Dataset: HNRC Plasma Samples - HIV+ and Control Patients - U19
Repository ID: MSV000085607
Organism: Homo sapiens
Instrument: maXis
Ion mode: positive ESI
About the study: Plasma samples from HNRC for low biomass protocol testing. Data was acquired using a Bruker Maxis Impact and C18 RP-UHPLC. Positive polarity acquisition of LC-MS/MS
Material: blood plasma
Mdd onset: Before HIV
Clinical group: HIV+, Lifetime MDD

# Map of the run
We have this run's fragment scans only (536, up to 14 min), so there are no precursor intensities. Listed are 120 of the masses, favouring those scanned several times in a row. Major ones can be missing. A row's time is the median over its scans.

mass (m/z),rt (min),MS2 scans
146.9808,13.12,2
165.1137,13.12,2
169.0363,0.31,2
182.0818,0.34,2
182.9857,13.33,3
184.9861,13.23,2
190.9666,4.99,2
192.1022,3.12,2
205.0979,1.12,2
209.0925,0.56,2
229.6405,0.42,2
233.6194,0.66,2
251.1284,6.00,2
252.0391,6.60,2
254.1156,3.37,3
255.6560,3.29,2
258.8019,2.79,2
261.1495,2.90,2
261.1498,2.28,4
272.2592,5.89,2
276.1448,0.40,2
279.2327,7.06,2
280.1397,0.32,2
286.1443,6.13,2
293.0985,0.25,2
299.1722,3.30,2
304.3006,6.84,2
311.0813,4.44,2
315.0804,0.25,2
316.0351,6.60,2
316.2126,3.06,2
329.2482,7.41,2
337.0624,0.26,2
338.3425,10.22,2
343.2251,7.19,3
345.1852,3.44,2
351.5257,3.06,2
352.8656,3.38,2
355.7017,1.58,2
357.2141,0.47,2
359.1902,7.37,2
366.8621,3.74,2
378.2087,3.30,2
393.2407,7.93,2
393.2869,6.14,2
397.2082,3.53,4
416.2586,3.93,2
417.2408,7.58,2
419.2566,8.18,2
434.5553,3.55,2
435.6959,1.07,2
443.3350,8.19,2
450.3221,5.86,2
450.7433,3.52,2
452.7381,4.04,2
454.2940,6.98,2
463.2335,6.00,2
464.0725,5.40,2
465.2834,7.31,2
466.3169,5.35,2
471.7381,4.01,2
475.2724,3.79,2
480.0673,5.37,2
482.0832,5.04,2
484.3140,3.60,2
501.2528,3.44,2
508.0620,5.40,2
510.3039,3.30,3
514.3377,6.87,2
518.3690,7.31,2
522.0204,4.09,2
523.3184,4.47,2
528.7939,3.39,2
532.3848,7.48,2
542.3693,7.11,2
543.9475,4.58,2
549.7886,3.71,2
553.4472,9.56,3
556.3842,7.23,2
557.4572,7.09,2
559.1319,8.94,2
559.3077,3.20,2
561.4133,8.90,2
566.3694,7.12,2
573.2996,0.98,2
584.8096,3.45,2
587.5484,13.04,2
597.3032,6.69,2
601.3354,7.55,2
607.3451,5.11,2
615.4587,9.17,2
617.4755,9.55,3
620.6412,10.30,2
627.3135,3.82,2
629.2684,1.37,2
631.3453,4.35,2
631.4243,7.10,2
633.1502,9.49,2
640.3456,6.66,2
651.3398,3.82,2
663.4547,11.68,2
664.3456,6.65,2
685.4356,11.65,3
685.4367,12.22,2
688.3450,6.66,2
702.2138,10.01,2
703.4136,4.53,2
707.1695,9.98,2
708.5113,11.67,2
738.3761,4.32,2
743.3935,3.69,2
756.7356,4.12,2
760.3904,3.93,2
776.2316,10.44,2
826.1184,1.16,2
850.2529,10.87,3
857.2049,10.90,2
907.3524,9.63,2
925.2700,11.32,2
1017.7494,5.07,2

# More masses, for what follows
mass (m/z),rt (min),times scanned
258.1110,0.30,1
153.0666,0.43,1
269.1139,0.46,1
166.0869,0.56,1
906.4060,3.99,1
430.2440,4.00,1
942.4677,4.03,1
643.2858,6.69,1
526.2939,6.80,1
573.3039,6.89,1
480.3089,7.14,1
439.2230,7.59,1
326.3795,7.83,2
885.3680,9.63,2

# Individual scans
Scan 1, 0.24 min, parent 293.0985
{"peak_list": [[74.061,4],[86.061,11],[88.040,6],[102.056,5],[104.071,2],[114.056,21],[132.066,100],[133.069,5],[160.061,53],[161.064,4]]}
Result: EDTA, C10H16N2O8, [M+H]+, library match (level 2). SMILES O=C(O)CN(CCN(CC(=O)O)CC(=O)O)CC(=O)O. Class: Organic acids and derivatives > Carboxylic acids and derivatives.
Peaks: 160.061 C6H10NO4+ (piece *CCN(CC(=O)O)CC(=O)O) | 132.066 C5H10NO3+ | 114.056 C5H8NO2+ | 104.071 C4H10NO2+ | 102.056 C4H8NO2+ | 88.040 C3H6NO2+ | 86.061 C4H8NO+

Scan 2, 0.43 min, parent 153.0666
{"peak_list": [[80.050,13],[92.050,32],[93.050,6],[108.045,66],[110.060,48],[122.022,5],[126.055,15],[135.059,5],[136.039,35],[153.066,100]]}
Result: Tentative: N1-Methyl-2-pyridone-5-carboxamide (C7H8N2O2, [M+H]+), Cn1cc(C(=N)O)ccc1=O, or a close isomer. Belongs to Organoheterocyclic compounds / Pyridines and derivatives.
Peaks: 153.066 precursor | 136.039 C7H6NO2+ | 110.060 C6H8NO+ | 108.045 C6H6NO+ | 92.050 C6H6N+ | 80.050 C5H6N+

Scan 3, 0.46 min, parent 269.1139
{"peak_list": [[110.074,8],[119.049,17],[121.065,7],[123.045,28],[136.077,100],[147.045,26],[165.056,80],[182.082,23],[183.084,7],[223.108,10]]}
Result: C12H16N2O5, [M+H]+: Ser-Tyr or an isomer (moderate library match). NC(CO)C(=O)NC(Cc1ccc(O)cc1)C(=O)O. (Carboxylic acids and derivatives).
Peaks: 223.108 C11H15N2O3+ | 182.082 C9H12NO3+ | 165.056 C9H9O3+ | 147.045 C9H7O2+ | 136.077 C8H10NO+ | 123.045 C7H7O2+ | 121.065 C8H9O+ | 119.049 C8H7O+

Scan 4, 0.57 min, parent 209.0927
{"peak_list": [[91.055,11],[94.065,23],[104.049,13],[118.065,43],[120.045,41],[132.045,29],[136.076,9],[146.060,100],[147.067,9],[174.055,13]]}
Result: C10H12N2O3, seen as [M+H]+. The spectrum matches Kynurenine, Nc1ccccc1C(=O)CC(N)C(=O)O (MSI level 2). Compound class: Organic oxygen compounds / Organooxygen compounds.
Peaks: 174.055 C10H8NO2+ | 146.060 C9H8NO+ | 136.076 C8H10NO+ (piece *CC(=O)c1ccccc1N) | 132.045 C8H6NO+ | 120.045 C7H6NO+ (piece *C(=O)c1ccccc1N) | 118.065 C8H8N+ | 104.049 C7H6N+ | 94.065 C6H8N+ (piece *c1ccccc1N) | 91.055 C7H7+

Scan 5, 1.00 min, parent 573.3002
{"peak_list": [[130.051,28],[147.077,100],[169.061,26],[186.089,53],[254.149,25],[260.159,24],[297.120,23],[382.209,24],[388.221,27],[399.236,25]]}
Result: Tentatively CCC(C)C(NC(=O)CNC(=O)C(N)CCC(N)=O)C(=O)NC(C)C(=O)NCC(=O)NC(CCC(N)=O)C(=O)O or a related isomer (C23H40N8O9, [M+H]+). Likely class: Polypeptides.
Peaks: 388.221 C16H30N5O6+ | 186.089 C7H12N3O3+ | 169.061 C7H9N2O3+ | 147.077 C5H11N2O3+ | 130.051 C5H8NO3+

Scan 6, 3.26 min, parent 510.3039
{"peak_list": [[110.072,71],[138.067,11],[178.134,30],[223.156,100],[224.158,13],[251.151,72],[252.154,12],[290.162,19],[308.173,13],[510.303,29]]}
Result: Tentatively CC(C)CC(NC(=O)CNC(=O)C(CC(C)C)NC(=O)C(N)Cc1cnc[nH]1)C(=O)NC(C)C(=O)O or a related isomer (C23H39N7O6, [M+H]+). Likely class: Polypeptides.
Chance of each structure for C23H39N7O6 [M+H]+: CC(C)CC(NC(=O)CNC(=O)C(CC(C)C)NC(=O)C(N)Cc1cnc[nH]1)C(=O)NC(C)C(=O)O: 32% | CCC(C)C(NC(=O)C(N)Cc1cnc[nH]1)C(=O)NCC(=O)NC(CC(C)C)C(=O)NC(C)C(=O)O (in silico): 3% | none of these: 65%
Peaks: 510.303 precursor | 308.173 C14H22N5O3+ | 178.134 C10H16N3+ | 138.067 C6H8N3O+ | 110.072 C5H8N3+

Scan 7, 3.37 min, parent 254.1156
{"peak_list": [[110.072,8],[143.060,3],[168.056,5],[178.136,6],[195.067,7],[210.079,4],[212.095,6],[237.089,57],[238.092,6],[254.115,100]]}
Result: [M+H]+ of Triamterene (C12H11N7); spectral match. Nc1nc(N)c2nc(-c3ccccc3)c(N)nc2n1. Belongs to Organoheterocyclic compounds > Pteridines and derivatives.
Peaks: 254.115 precursor | 237.089 C12H9N6+ | 212.095 C11H10N5+ | 210.079 C11H8N5+ | 195.067 C11H7N4+ | 168.056 C10H6N3+

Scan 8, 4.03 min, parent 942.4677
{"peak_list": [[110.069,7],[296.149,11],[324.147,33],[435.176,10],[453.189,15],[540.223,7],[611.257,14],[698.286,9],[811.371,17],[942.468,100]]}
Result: [M+H]+ of C43H63N11O13; probably CC(C)CC(NC(=O)C(CC(C)C)NC(=O)C(CO)NC(=O)C(C)NC(=O)C(CO)NC(=O)C(CCC(=O)O)NC(=O)C(Cc1c[nH]c2ccccc12)NC(=O)C(N)Cc1cnc[nH]1)C(=O)O or a near isomer. Likely class: Polypeptides.
Peaks: 942.468 precursor | 811.371 C37H51N10O11+ | 324.147 C17H18N5O2+ | 296.149 C15H22NO5+

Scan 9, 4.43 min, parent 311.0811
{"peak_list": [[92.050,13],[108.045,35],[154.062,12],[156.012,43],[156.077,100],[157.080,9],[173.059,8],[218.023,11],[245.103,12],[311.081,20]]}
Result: [M+H]+ of C12H14N4O4S, probably Sulfadimethoxine, COc1cc(NS(=O)(=O)c2ccc(N)cc2)nc(OC)n1.
Chance of each structure for C12H14N4O4S [M+H]+: Sulfadimethoxine, COc1cc(NS(=O)(=O)c2ccc(N)cc2)nc(OC)n1: 79% | sulphamoprine, COc1cc(OC)nc(NS(=O)(=O)c2ccc(N)cc2)n1: 9% | Sulfadoxine, COc1ncnc(NS(=O)(=O)c2ccc(N)cc2)c1OC: 5% | none of these: 7%
Peaks: 311.081 precursor | 245.103 C12H13N4O2+ | 218.023 C6H8N3O4S+ (piece *S(=O)(=O)Nc1cc(OC)nc(OC)n1) | 156.077 C6H10N3O2+ (piece *Nc1cc(OC)nc(OC)n1) | 156.012 C6H6NO2S+ (piece *S(=O)(=O)c1ccc(N)cc1) | 154.062 C6H8N3O2+ (piece *Nc1cc(OC)nc(OC)n1) | 108.045 C6H6NO+ | 92.050 C6H6N+ (piece *c1ccc(N)cc1)

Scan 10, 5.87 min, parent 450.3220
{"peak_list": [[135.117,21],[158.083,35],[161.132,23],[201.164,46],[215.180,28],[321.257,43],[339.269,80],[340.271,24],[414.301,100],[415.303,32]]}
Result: Level 3: C26H43NO5 | [M+H]+ | Glycoursodeoxycholic acid or isomer | CC(CCC(=O)NCC(=O)O)C1CCC2C3C(O)CC4CC(O)CCC4(C)C3CCC12C Ambiguous: glycodeoxycholic acid (CC(CCC(=O)NCC(=O)O)C1CCC2C3CCC4CC(O)CCC4(C)C3CC(O)C12C) fits too. Compound class: Steroids and steroid derivatives.
Peaks: 414.301 C26H40NO3+ | 339.269 C24H35O+ | 321.257 C24H33+ | 215.180 C16H23+ | 201.164 C15H21+ | 161.132 C12H17+ | 135.117 C10H15+

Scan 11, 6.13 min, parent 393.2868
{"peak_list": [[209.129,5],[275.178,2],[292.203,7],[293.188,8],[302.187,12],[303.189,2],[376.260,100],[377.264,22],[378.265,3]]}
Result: Tentatively CC(C)(C)C(=O)Nc1cc(NC(=O)C(C)(C)C)cc(NC(=O)C(C)(C)C)c1 (C21H33N3O3, [M+NH4]+). Likely class: Benzene and substituted derivatives.
Chance of each structure for C21H33N3O3 [M+NH4]+: CC(C)(C)C(=O)Nc1cc(NC(=O)C(C)(C)C)cc(NC(=O)C(C)(C)C)c1: 67% | N-[3,5-bis(2-methylbutanoylamino)phenyl]-2-methylbutanamide, CCC(C)C(=O)Nc1cc(NC(=O)C(C)CC)cc(NC(=O)C(C)CC)c1: 5% | none of these: 28%
Peaks: 376.260 C21H34N3O3+ | 302.187 C19H26O3+• | 293.188 C16H25N2O3+ | 292.203 C16H26N3O2+ | 209.129 C11H17N2O2+

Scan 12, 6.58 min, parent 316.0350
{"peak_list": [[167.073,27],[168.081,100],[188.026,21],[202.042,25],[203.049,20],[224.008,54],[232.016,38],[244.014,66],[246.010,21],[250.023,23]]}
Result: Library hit: Efavirenz; C14H9ClF3NO2; [M+H]+; O=C1Nc2ccc(Cl)cc2C(C#CC2CC2)(C(F)(F)F)O1.
Peaks: 250.023 C13H7ClF2N+ | 244.014 C11H6ClF3N+ | 203.049 C12H10ClN+• | 202.042 C12H9ClN+ | 188.026 C11H7ClN+ | 168.081 C12H10N+ | 167.073 C12H9N+•

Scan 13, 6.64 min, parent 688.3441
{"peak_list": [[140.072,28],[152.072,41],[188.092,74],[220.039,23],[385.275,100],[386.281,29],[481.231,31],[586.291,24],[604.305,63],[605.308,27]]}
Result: Tentatively CCC=CCC=CCC=CCC=CCC=CCC=CCCC(=O)OC(CO)COP(=O)(O)OCCNCC1(O)OCC(O)C(O)C1O or a related isomer (C33H54NO12P, [M+H]+).
Chance of each structure for C33H54NO12P [M+H]+: CCC=CCC=CCC=CCC=CCC=CCC=CCCC(=O)OC(CO)COP(=O)(O)OCCNCC1(O)OCC(O)C(O)C1O: 37% | CCC=CCC=CCC=CCC=CCC=CCC=CCCC(=O)OCC(O)COP(=O)(O)OCCNCC1(O)OCC(O)C(O)C1O: 33% | none of these: 30%
Peaks: 604.305 C32H47NO8P+ | 188.092 C8H14NO4+ | 152.072 C8H10NO2+

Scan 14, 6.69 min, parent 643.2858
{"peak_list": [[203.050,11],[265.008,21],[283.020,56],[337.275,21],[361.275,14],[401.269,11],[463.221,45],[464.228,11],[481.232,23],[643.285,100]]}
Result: Tentatively the lipid LPI 20:4 (C29H49O12P, [M+Na]+).
Peaks: 643.285 precursor | 481.232 C23H39NaO7P+ | 463.221 C23H37NaO6P+ | 361.275 C23H37O3+ | 337.275 C21H37O3+ | 283.020 C6H13NaO9P+ | 265.008 C6H11NaO8P+

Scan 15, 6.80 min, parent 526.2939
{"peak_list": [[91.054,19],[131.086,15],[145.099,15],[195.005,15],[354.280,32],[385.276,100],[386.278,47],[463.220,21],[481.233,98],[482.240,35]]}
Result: Fragments are those of a lysophosphatidylethanolamine. Mass fits LPE 22:6, C27H44NO7P, as [M+H]+. Double-bond position and branching are not determined.
Peaks: 385.276 C25H37O3+ | 195.005 C5H8O6P+ | 131.086 C10H11+ | 91.054 C7H7+

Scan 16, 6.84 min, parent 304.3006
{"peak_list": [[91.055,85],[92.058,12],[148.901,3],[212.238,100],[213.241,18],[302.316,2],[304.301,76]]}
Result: Benzododecinium, CCCCCCCCCCCC[N+](C)(C)Cc1ccccc1 or a close isomer (C21H38N, [M]+). Likely class: Benzene and substituted derivatives.
Peaks: 304.301 precursor | 212.238 C14H30N+ | 91.055 C7H7+

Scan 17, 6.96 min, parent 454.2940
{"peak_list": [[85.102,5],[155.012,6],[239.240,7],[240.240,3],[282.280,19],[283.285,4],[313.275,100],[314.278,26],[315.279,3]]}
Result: Level 3: LPE 16:0 | C21H44NO7P | [M+H]+.
Peaks: 313.275 C19H37O3+ | 282.280 C18H36NO+ | 155.012 C3H8O5P+ | 85.102 C6H13+

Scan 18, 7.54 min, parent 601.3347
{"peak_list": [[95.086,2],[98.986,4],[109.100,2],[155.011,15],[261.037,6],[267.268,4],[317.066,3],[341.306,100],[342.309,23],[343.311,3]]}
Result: Likely the lipid LPI 18:0 (C27H53O12P, [M+H]+).
Peaks: 341.306 C21H41O3+ | 261.037 C6H14O9P+ | 155.011 C3H8O5P+

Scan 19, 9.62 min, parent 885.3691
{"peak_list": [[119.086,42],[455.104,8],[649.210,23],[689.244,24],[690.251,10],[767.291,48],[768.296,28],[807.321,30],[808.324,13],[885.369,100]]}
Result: Tentatively CC(C)(c1ccccc1)c1ccc(OP2(=O)OCC3(CO2)COP(=O)(Oc2ccc(C(C)(C)c4ccccc4)cc2C(C)(C)c2ccccc2)OC3)c(C(C)(C)c2ccccc2)c1 (C53H58O8P2, [M+H]+).
Chance of each structure for C53H58O8P2 [M+H]+: CC(C)(c1ccccc1)c1ccc(OP2(=O)OCC3(CO2)COP(=O)(Oc2ccc(C(C)(C)c4ccccc4)cc2C(C)(C)c2ccccc2)OC3)c(C(C)(C)c2ccccc2)c1: 55% | none of these: 45%
Peaks: 885.369 precursor | 807.321 C47H53O8P2+ | 119.086 C9H11+

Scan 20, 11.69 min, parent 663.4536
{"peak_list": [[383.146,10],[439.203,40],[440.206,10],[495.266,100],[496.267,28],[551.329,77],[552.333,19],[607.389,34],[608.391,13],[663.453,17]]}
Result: Putatively Tris(2,4-di-tert-butylphenyl)phosphate (C42H63O4P, [M+H]+): CC(C)(C)c1ccc(OP(=O)(Oc2ccc(C(C)(C)C)cc2C(C)(C)C)Oc2ccc(C(C)(C)C)cc2C(C)(C)C)c(C(C)(C)C)c1.
Peaks: 663.453 precursor | 551.329 C34H48O4P+ | 495.266 C30H40O4P+ | 439.203 C26H32O4P+

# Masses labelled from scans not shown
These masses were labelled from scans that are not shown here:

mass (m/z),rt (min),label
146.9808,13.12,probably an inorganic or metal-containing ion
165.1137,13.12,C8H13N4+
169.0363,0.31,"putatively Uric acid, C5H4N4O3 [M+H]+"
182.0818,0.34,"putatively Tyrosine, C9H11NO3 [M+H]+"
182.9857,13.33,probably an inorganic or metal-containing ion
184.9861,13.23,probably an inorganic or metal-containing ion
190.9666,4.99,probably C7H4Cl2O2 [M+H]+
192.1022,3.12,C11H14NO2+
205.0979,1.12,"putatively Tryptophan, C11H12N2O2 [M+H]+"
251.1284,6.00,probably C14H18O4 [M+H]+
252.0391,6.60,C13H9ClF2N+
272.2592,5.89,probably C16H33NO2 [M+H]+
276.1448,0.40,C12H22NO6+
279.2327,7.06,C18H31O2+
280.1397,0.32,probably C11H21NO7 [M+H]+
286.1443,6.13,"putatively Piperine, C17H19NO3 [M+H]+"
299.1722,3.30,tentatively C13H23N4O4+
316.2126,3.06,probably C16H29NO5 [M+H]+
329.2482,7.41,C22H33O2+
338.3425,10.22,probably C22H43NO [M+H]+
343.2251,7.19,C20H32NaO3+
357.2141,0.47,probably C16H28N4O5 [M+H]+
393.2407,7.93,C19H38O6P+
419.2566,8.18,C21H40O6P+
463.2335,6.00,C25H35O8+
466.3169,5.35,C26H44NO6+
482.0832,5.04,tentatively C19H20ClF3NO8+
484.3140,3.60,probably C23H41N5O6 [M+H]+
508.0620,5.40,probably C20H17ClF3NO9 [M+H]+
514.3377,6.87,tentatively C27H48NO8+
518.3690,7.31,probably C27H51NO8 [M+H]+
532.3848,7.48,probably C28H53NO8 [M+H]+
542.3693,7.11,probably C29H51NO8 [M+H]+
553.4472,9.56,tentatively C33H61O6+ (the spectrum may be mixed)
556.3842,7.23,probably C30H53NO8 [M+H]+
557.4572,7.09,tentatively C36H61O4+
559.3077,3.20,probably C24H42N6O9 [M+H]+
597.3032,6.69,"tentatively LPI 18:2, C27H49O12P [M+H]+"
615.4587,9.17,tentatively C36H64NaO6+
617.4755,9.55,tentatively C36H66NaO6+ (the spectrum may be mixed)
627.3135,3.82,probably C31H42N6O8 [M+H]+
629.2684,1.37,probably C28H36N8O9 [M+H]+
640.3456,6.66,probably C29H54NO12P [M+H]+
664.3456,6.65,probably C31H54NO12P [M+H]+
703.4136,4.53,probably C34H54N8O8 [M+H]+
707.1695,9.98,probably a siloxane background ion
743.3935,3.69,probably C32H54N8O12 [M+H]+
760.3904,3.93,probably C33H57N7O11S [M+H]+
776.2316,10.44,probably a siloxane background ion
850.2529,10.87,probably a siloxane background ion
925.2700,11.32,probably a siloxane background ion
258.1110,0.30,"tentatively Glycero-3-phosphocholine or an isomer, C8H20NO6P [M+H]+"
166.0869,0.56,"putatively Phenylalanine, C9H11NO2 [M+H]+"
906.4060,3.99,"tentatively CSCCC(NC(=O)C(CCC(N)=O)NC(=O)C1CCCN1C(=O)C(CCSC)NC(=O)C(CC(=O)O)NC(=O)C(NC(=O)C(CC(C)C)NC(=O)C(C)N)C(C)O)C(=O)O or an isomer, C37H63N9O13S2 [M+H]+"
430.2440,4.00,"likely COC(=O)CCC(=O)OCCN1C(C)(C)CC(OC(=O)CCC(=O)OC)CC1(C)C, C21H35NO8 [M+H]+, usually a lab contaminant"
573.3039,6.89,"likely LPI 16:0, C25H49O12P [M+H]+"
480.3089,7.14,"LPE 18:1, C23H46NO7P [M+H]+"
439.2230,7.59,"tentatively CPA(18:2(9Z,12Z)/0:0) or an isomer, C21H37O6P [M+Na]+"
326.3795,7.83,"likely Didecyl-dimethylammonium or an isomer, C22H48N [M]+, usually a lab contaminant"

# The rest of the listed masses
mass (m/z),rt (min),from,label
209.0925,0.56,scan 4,"putatively Kynurenine, C10H12N2O3 [M+H]+"
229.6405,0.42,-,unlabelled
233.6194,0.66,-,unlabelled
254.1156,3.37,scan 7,"putatively Triamterene, C12H11N7 [M+H]+"
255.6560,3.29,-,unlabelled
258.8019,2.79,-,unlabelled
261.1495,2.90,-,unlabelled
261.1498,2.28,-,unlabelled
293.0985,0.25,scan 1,"putatively EDTA, C10H16N2O8 [M+H]+, usually a lab contaminant"
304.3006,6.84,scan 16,"Benzododecinium or an isomer, C21H38N [M]+, usually a lab contaminant"
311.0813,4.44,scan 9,"likely Sulfadimethoxine, C12H14N4O4S [M+H]+, often an added standard"
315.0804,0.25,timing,"probably [M+Na]+ of the molecule that gives 293.0985 (putatively EDTA), usually a lab contaminant"
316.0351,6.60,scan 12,"putatively Efavirenz, C14H9ClF3NO2 [M+H]+"
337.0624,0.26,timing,"probably [M+2Na-H]+ of the molecule that gives 293.0985 (putatively EDTA), usually a lab contaminant"
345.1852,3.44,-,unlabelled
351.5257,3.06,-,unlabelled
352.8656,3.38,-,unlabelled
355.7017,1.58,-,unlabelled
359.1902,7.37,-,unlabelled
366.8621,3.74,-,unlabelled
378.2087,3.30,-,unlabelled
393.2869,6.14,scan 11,"tentatively CC(C)(C)C(=O)Nc1cc(NC(=O)C(C)(C)C)cc(NC(=O)C(C)(C)C)c1, C21H33N3O3 [M+NH4]+, usually a lab contaminant"
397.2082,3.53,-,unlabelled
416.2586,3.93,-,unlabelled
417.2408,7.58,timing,"probably [M+H]+ of the molecule that gives 439.2230 (tentatively CPA(18:2(9Z,12Z)/0:0) or an isomer)"
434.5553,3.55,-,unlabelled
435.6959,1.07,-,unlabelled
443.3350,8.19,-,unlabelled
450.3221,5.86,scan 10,"tentatively Glycoursodeoxycholic acid or an isomer, C26H43NO5 [M+H]+"
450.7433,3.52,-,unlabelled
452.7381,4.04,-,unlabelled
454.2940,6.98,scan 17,"LPE 16:0, C21H44NO7P [M+H]+"
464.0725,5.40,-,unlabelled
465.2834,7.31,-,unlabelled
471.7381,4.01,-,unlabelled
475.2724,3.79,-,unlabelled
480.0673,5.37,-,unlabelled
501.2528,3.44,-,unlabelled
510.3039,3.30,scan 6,"tentatively CC(C)CC(NC(=O)CNC(=O)C(CC(C)C)NC(=O)C(N)Cc1cnc[nH]1)C(=O)NC(C)C(=O)O or an isomer, C23H39N7O6 [M+H]+"
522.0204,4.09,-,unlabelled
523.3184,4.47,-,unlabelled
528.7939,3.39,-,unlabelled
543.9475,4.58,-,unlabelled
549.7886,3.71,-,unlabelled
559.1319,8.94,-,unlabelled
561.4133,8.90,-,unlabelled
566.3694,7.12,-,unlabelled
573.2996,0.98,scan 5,"tentatively CCC(C)C(NC(=O)CNC(=O)C(N)CCC(N)=O)C(=O)NC(C)C(=O)NCC(=O)NC(CCC(N)=O)C(=O)O or an isomer, C23H40N8O9 [M+H]+"
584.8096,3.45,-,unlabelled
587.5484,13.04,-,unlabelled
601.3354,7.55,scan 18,"likely LPI 18:0, C27H53O12P [M+H]+"
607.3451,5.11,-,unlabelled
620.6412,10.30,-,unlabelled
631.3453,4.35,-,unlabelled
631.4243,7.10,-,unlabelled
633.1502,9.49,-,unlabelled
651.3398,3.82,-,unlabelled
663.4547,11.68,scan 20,"putatively Tris(2,4-di-tert-butylphenyl)phosphate, C42H63O4P [M+H]+, usually a lab contaminant"
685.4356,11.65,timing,"probably [M+Na]+ of the molecule that gives 663.4547 (putatively Tris(2,4-di-tert-butylphenyl)phosphate), usually a lab contaminant"
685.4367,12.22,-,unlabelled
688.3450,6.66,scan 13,"tentatively CCC=CCC=CCC=CCC=CCC=CCC=CCCC(=O)OC(CO)COP(=O)(O)OCCNCC1(O)OCC(O)C(O)C1O or an isomer, C33H54NO12P [M+H]+"
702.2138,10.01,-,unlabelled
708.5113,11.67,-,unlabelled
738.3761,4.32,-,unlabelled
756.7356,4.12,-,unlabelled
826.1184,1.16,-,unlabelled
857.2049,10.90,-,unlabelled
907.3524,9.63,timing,"probably [M+Na]+ of the molecule that gives 885.3680 (C53H58O8P2), usually a lab contaminant"
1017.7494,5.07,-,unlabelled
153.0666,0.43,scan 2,"tentatively N1-Methyl-2-pyridone-5-carboxamide or an isomer, C7H8N2O2 [M+H]+"
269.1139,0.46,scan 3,"tentatively Ser-Tyr or an isomer, C12H16N2O5 [M+H]+"
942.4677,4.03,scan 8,"likely CC(C)CC(NC(=O)C(CC(C)C)NC(=O)C(CO)NC(=O)C(C)NC(=O)C(CO)NC(=O)C(CCC(=O)O)NC(=O)C(Cc1c[nH]c2ccccc12)NC(=O)C(N)Cc1cnc[nH]1)C(=O)O or an isomer, C43H63N11O13 [M+H]+"
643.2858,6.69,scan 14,"tentatively LPI 20:4, C29H49O12P [M+Na]+"
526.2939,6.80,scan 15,"LPE 22:6, C27H44NO7P [M+H]+"
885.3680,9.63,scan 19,"tentatively CC(C)(c1ccccc1)c1ccc(OP2(=O)OCC3(CO2)COP(=O)(Oc2ccc(C(C)(C)c4ccccc4)cc2C(C)(C)c2ccccc2)OC3)c(C(C)(C)c2ccccc2)c1, C53H58O8P2 [M+H]+, usually a lab contaminant"

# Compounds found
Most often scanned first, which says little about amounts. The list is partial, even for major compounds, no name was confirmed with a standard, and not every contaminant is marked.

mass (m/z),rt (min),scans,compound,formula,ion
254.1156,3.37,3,putatively Triamterene,C12H11N7,[M+H]+
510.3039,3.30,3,tentatively CC(C)CC(NC(=O)CNC(=O)C(CC(C)C)NC(=O)C(N)Cc1cnc[nH]1)C(=O)NC(C)C(=O)O or an isomer,C23H39N7O6,[M+H]+
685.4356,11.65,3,"putatively Tris(2,4-di-tert-butylphenyl)phosphate, usually a lab contaminant",C42H63O4P,probably [M+Na]+
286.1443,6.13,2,putatively Piperine,C17H19NO3,[M+H]+
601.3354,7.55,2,likely LPI 18:0,C27H53O12P,[M+H]+
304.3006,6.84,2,"Benzododecinium or an isomer, usually a lab contaminant",C21H38N,[M]+
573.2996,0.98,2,tentatively CCC(C)C(NC(=O)CNC(=O)C(N)CCC(N)=O)C(=O)NC(C)C(=O)NCC(=O)NC(CCC(N)=O)C(=O)O or an isomer,C23H40N8O9,[M+H]+
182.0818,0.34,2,putatively Tyrosine,C9H11NO3,[M+H]+
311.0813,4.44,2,"likely Sulfadimethoxine, often an added standard",C12H14N4O4S,[M+H]+
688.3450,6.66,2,tentatively CCC=CCC=CCC=CCC=CCC=CCC=CCCC(=O)OC(CO)COP(=O)(O)OCCNCC1(O)OCC(O)C(O)C1O or an isomer,C33H54NO12P,[M+H]+
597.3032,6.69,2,tentatively LPI 18:2,C27H49O12P,[M+H]+
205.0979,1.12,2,putatively Tryptophan,C11H12N2O2,[M+H]+
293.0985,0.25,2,"putatively EDTA, usually a lab contaminant",C10H16N2O8,[M+H]+
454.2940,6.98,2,LPE 16:0,C21H44NO7P,[M+H]+
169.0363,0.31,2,putatively Uric acid,C5H4N4O3,[M+H]+
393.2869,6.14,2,"tentatively CC(C)(C)C(=O)Nc1cc(NC(=O)C(C)(C)C)cc(NC(=O)C(C)(C)C)c1, usually a lab contaminant",C21H33N3O3,[M+NH4]+
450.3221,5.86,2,tentatively Glycoursodeoxycholic acid or an isomer,C26H43NO5,[M+H]+
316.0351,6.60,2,putatively Efavirenz,C14H9ClF3NO2,[M+H]+
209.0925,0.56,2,putatively Kynurenine,C10H12N2O3,[M+H]+
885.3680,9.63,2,"tentatively CC(C)(c1ccccc1)c1ccc(OP2(=O)OCC3(CO2)COP(=O)(Oc2ccc(C(C)(C)c4ccccc4)cc2C(C)(C)c2ccccc2)OC3)c(C(C)(C)c2ccccc2)c1, usually a lab contaminant",C53H58O8P2,[M+H]+
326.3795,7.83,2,"likely Didecyl-dimethylammonium or an isomer, usually a lab contaminant",C22H48N,[M]+
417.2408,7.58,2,"tentatively CPA(18:2(9Z,12Z)/0:0) or an isomer",C21H37O6P,probably [M+H]+
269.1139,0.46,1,tentatively Ser-Tyr or an isomer,C12H16N2O5,[M+H]+
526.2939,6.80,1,LPE 22:6,C27H44NO7P,[M+H]+
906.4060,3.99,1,tentatively CSCCC(NC(=O)C(CCC(N)=O)NC(=O)C1CCCN1C(=O)C(CCSC)NC(=O)C(CC(=O)O)NC(=O)C(NC(=O)C(CC(C)C)NC(=O)C(C)N)C(C)O)C(=O)O or an isomer,C37H63N9O13S2,[M+H]+
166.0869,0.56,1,putatively Phenylalanine,C9H11NO2,[M+H]+
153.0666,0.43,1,tentatively N1-Methyl-2-pyridone-5-carboxamide or an isomer,C7H8N2O2,[M+H]+
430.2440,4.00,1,"likely COC(=O)CCC(=O)OCCN1C(C)(C)CC(OC(=O)CCC(=O)OC)CC1(C)C, usually a lab contaminant",C21H35NO8,[M+H]+
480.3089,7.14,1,LPE 18:1,C23H46NO7P,[M+H]+
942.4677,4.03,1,likely CC(C)CC(NC(=O)C(CC(C)C)NC(=O)C(CO)NC(=O)C(C)NC(=O)C(CO)NC(=O)C(CCC(=O)O)NC(=O)C(Cc1c[nH]c2ccccc12)NC(=O)C(N)Cc1cnc[nH]1)C(=O)O or an isomer,C43H63N11O13,[M+H]+
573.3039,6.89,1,likely LPI 16:0,C25H49O12P,[M+H]+
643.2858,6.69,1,tentatively LPI 20:4,C29H49O12P,[M+Na]+
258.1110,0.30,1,tentatively Glycero-3-phosphocholine or an isomer,C8H20NO6P,[M+H]+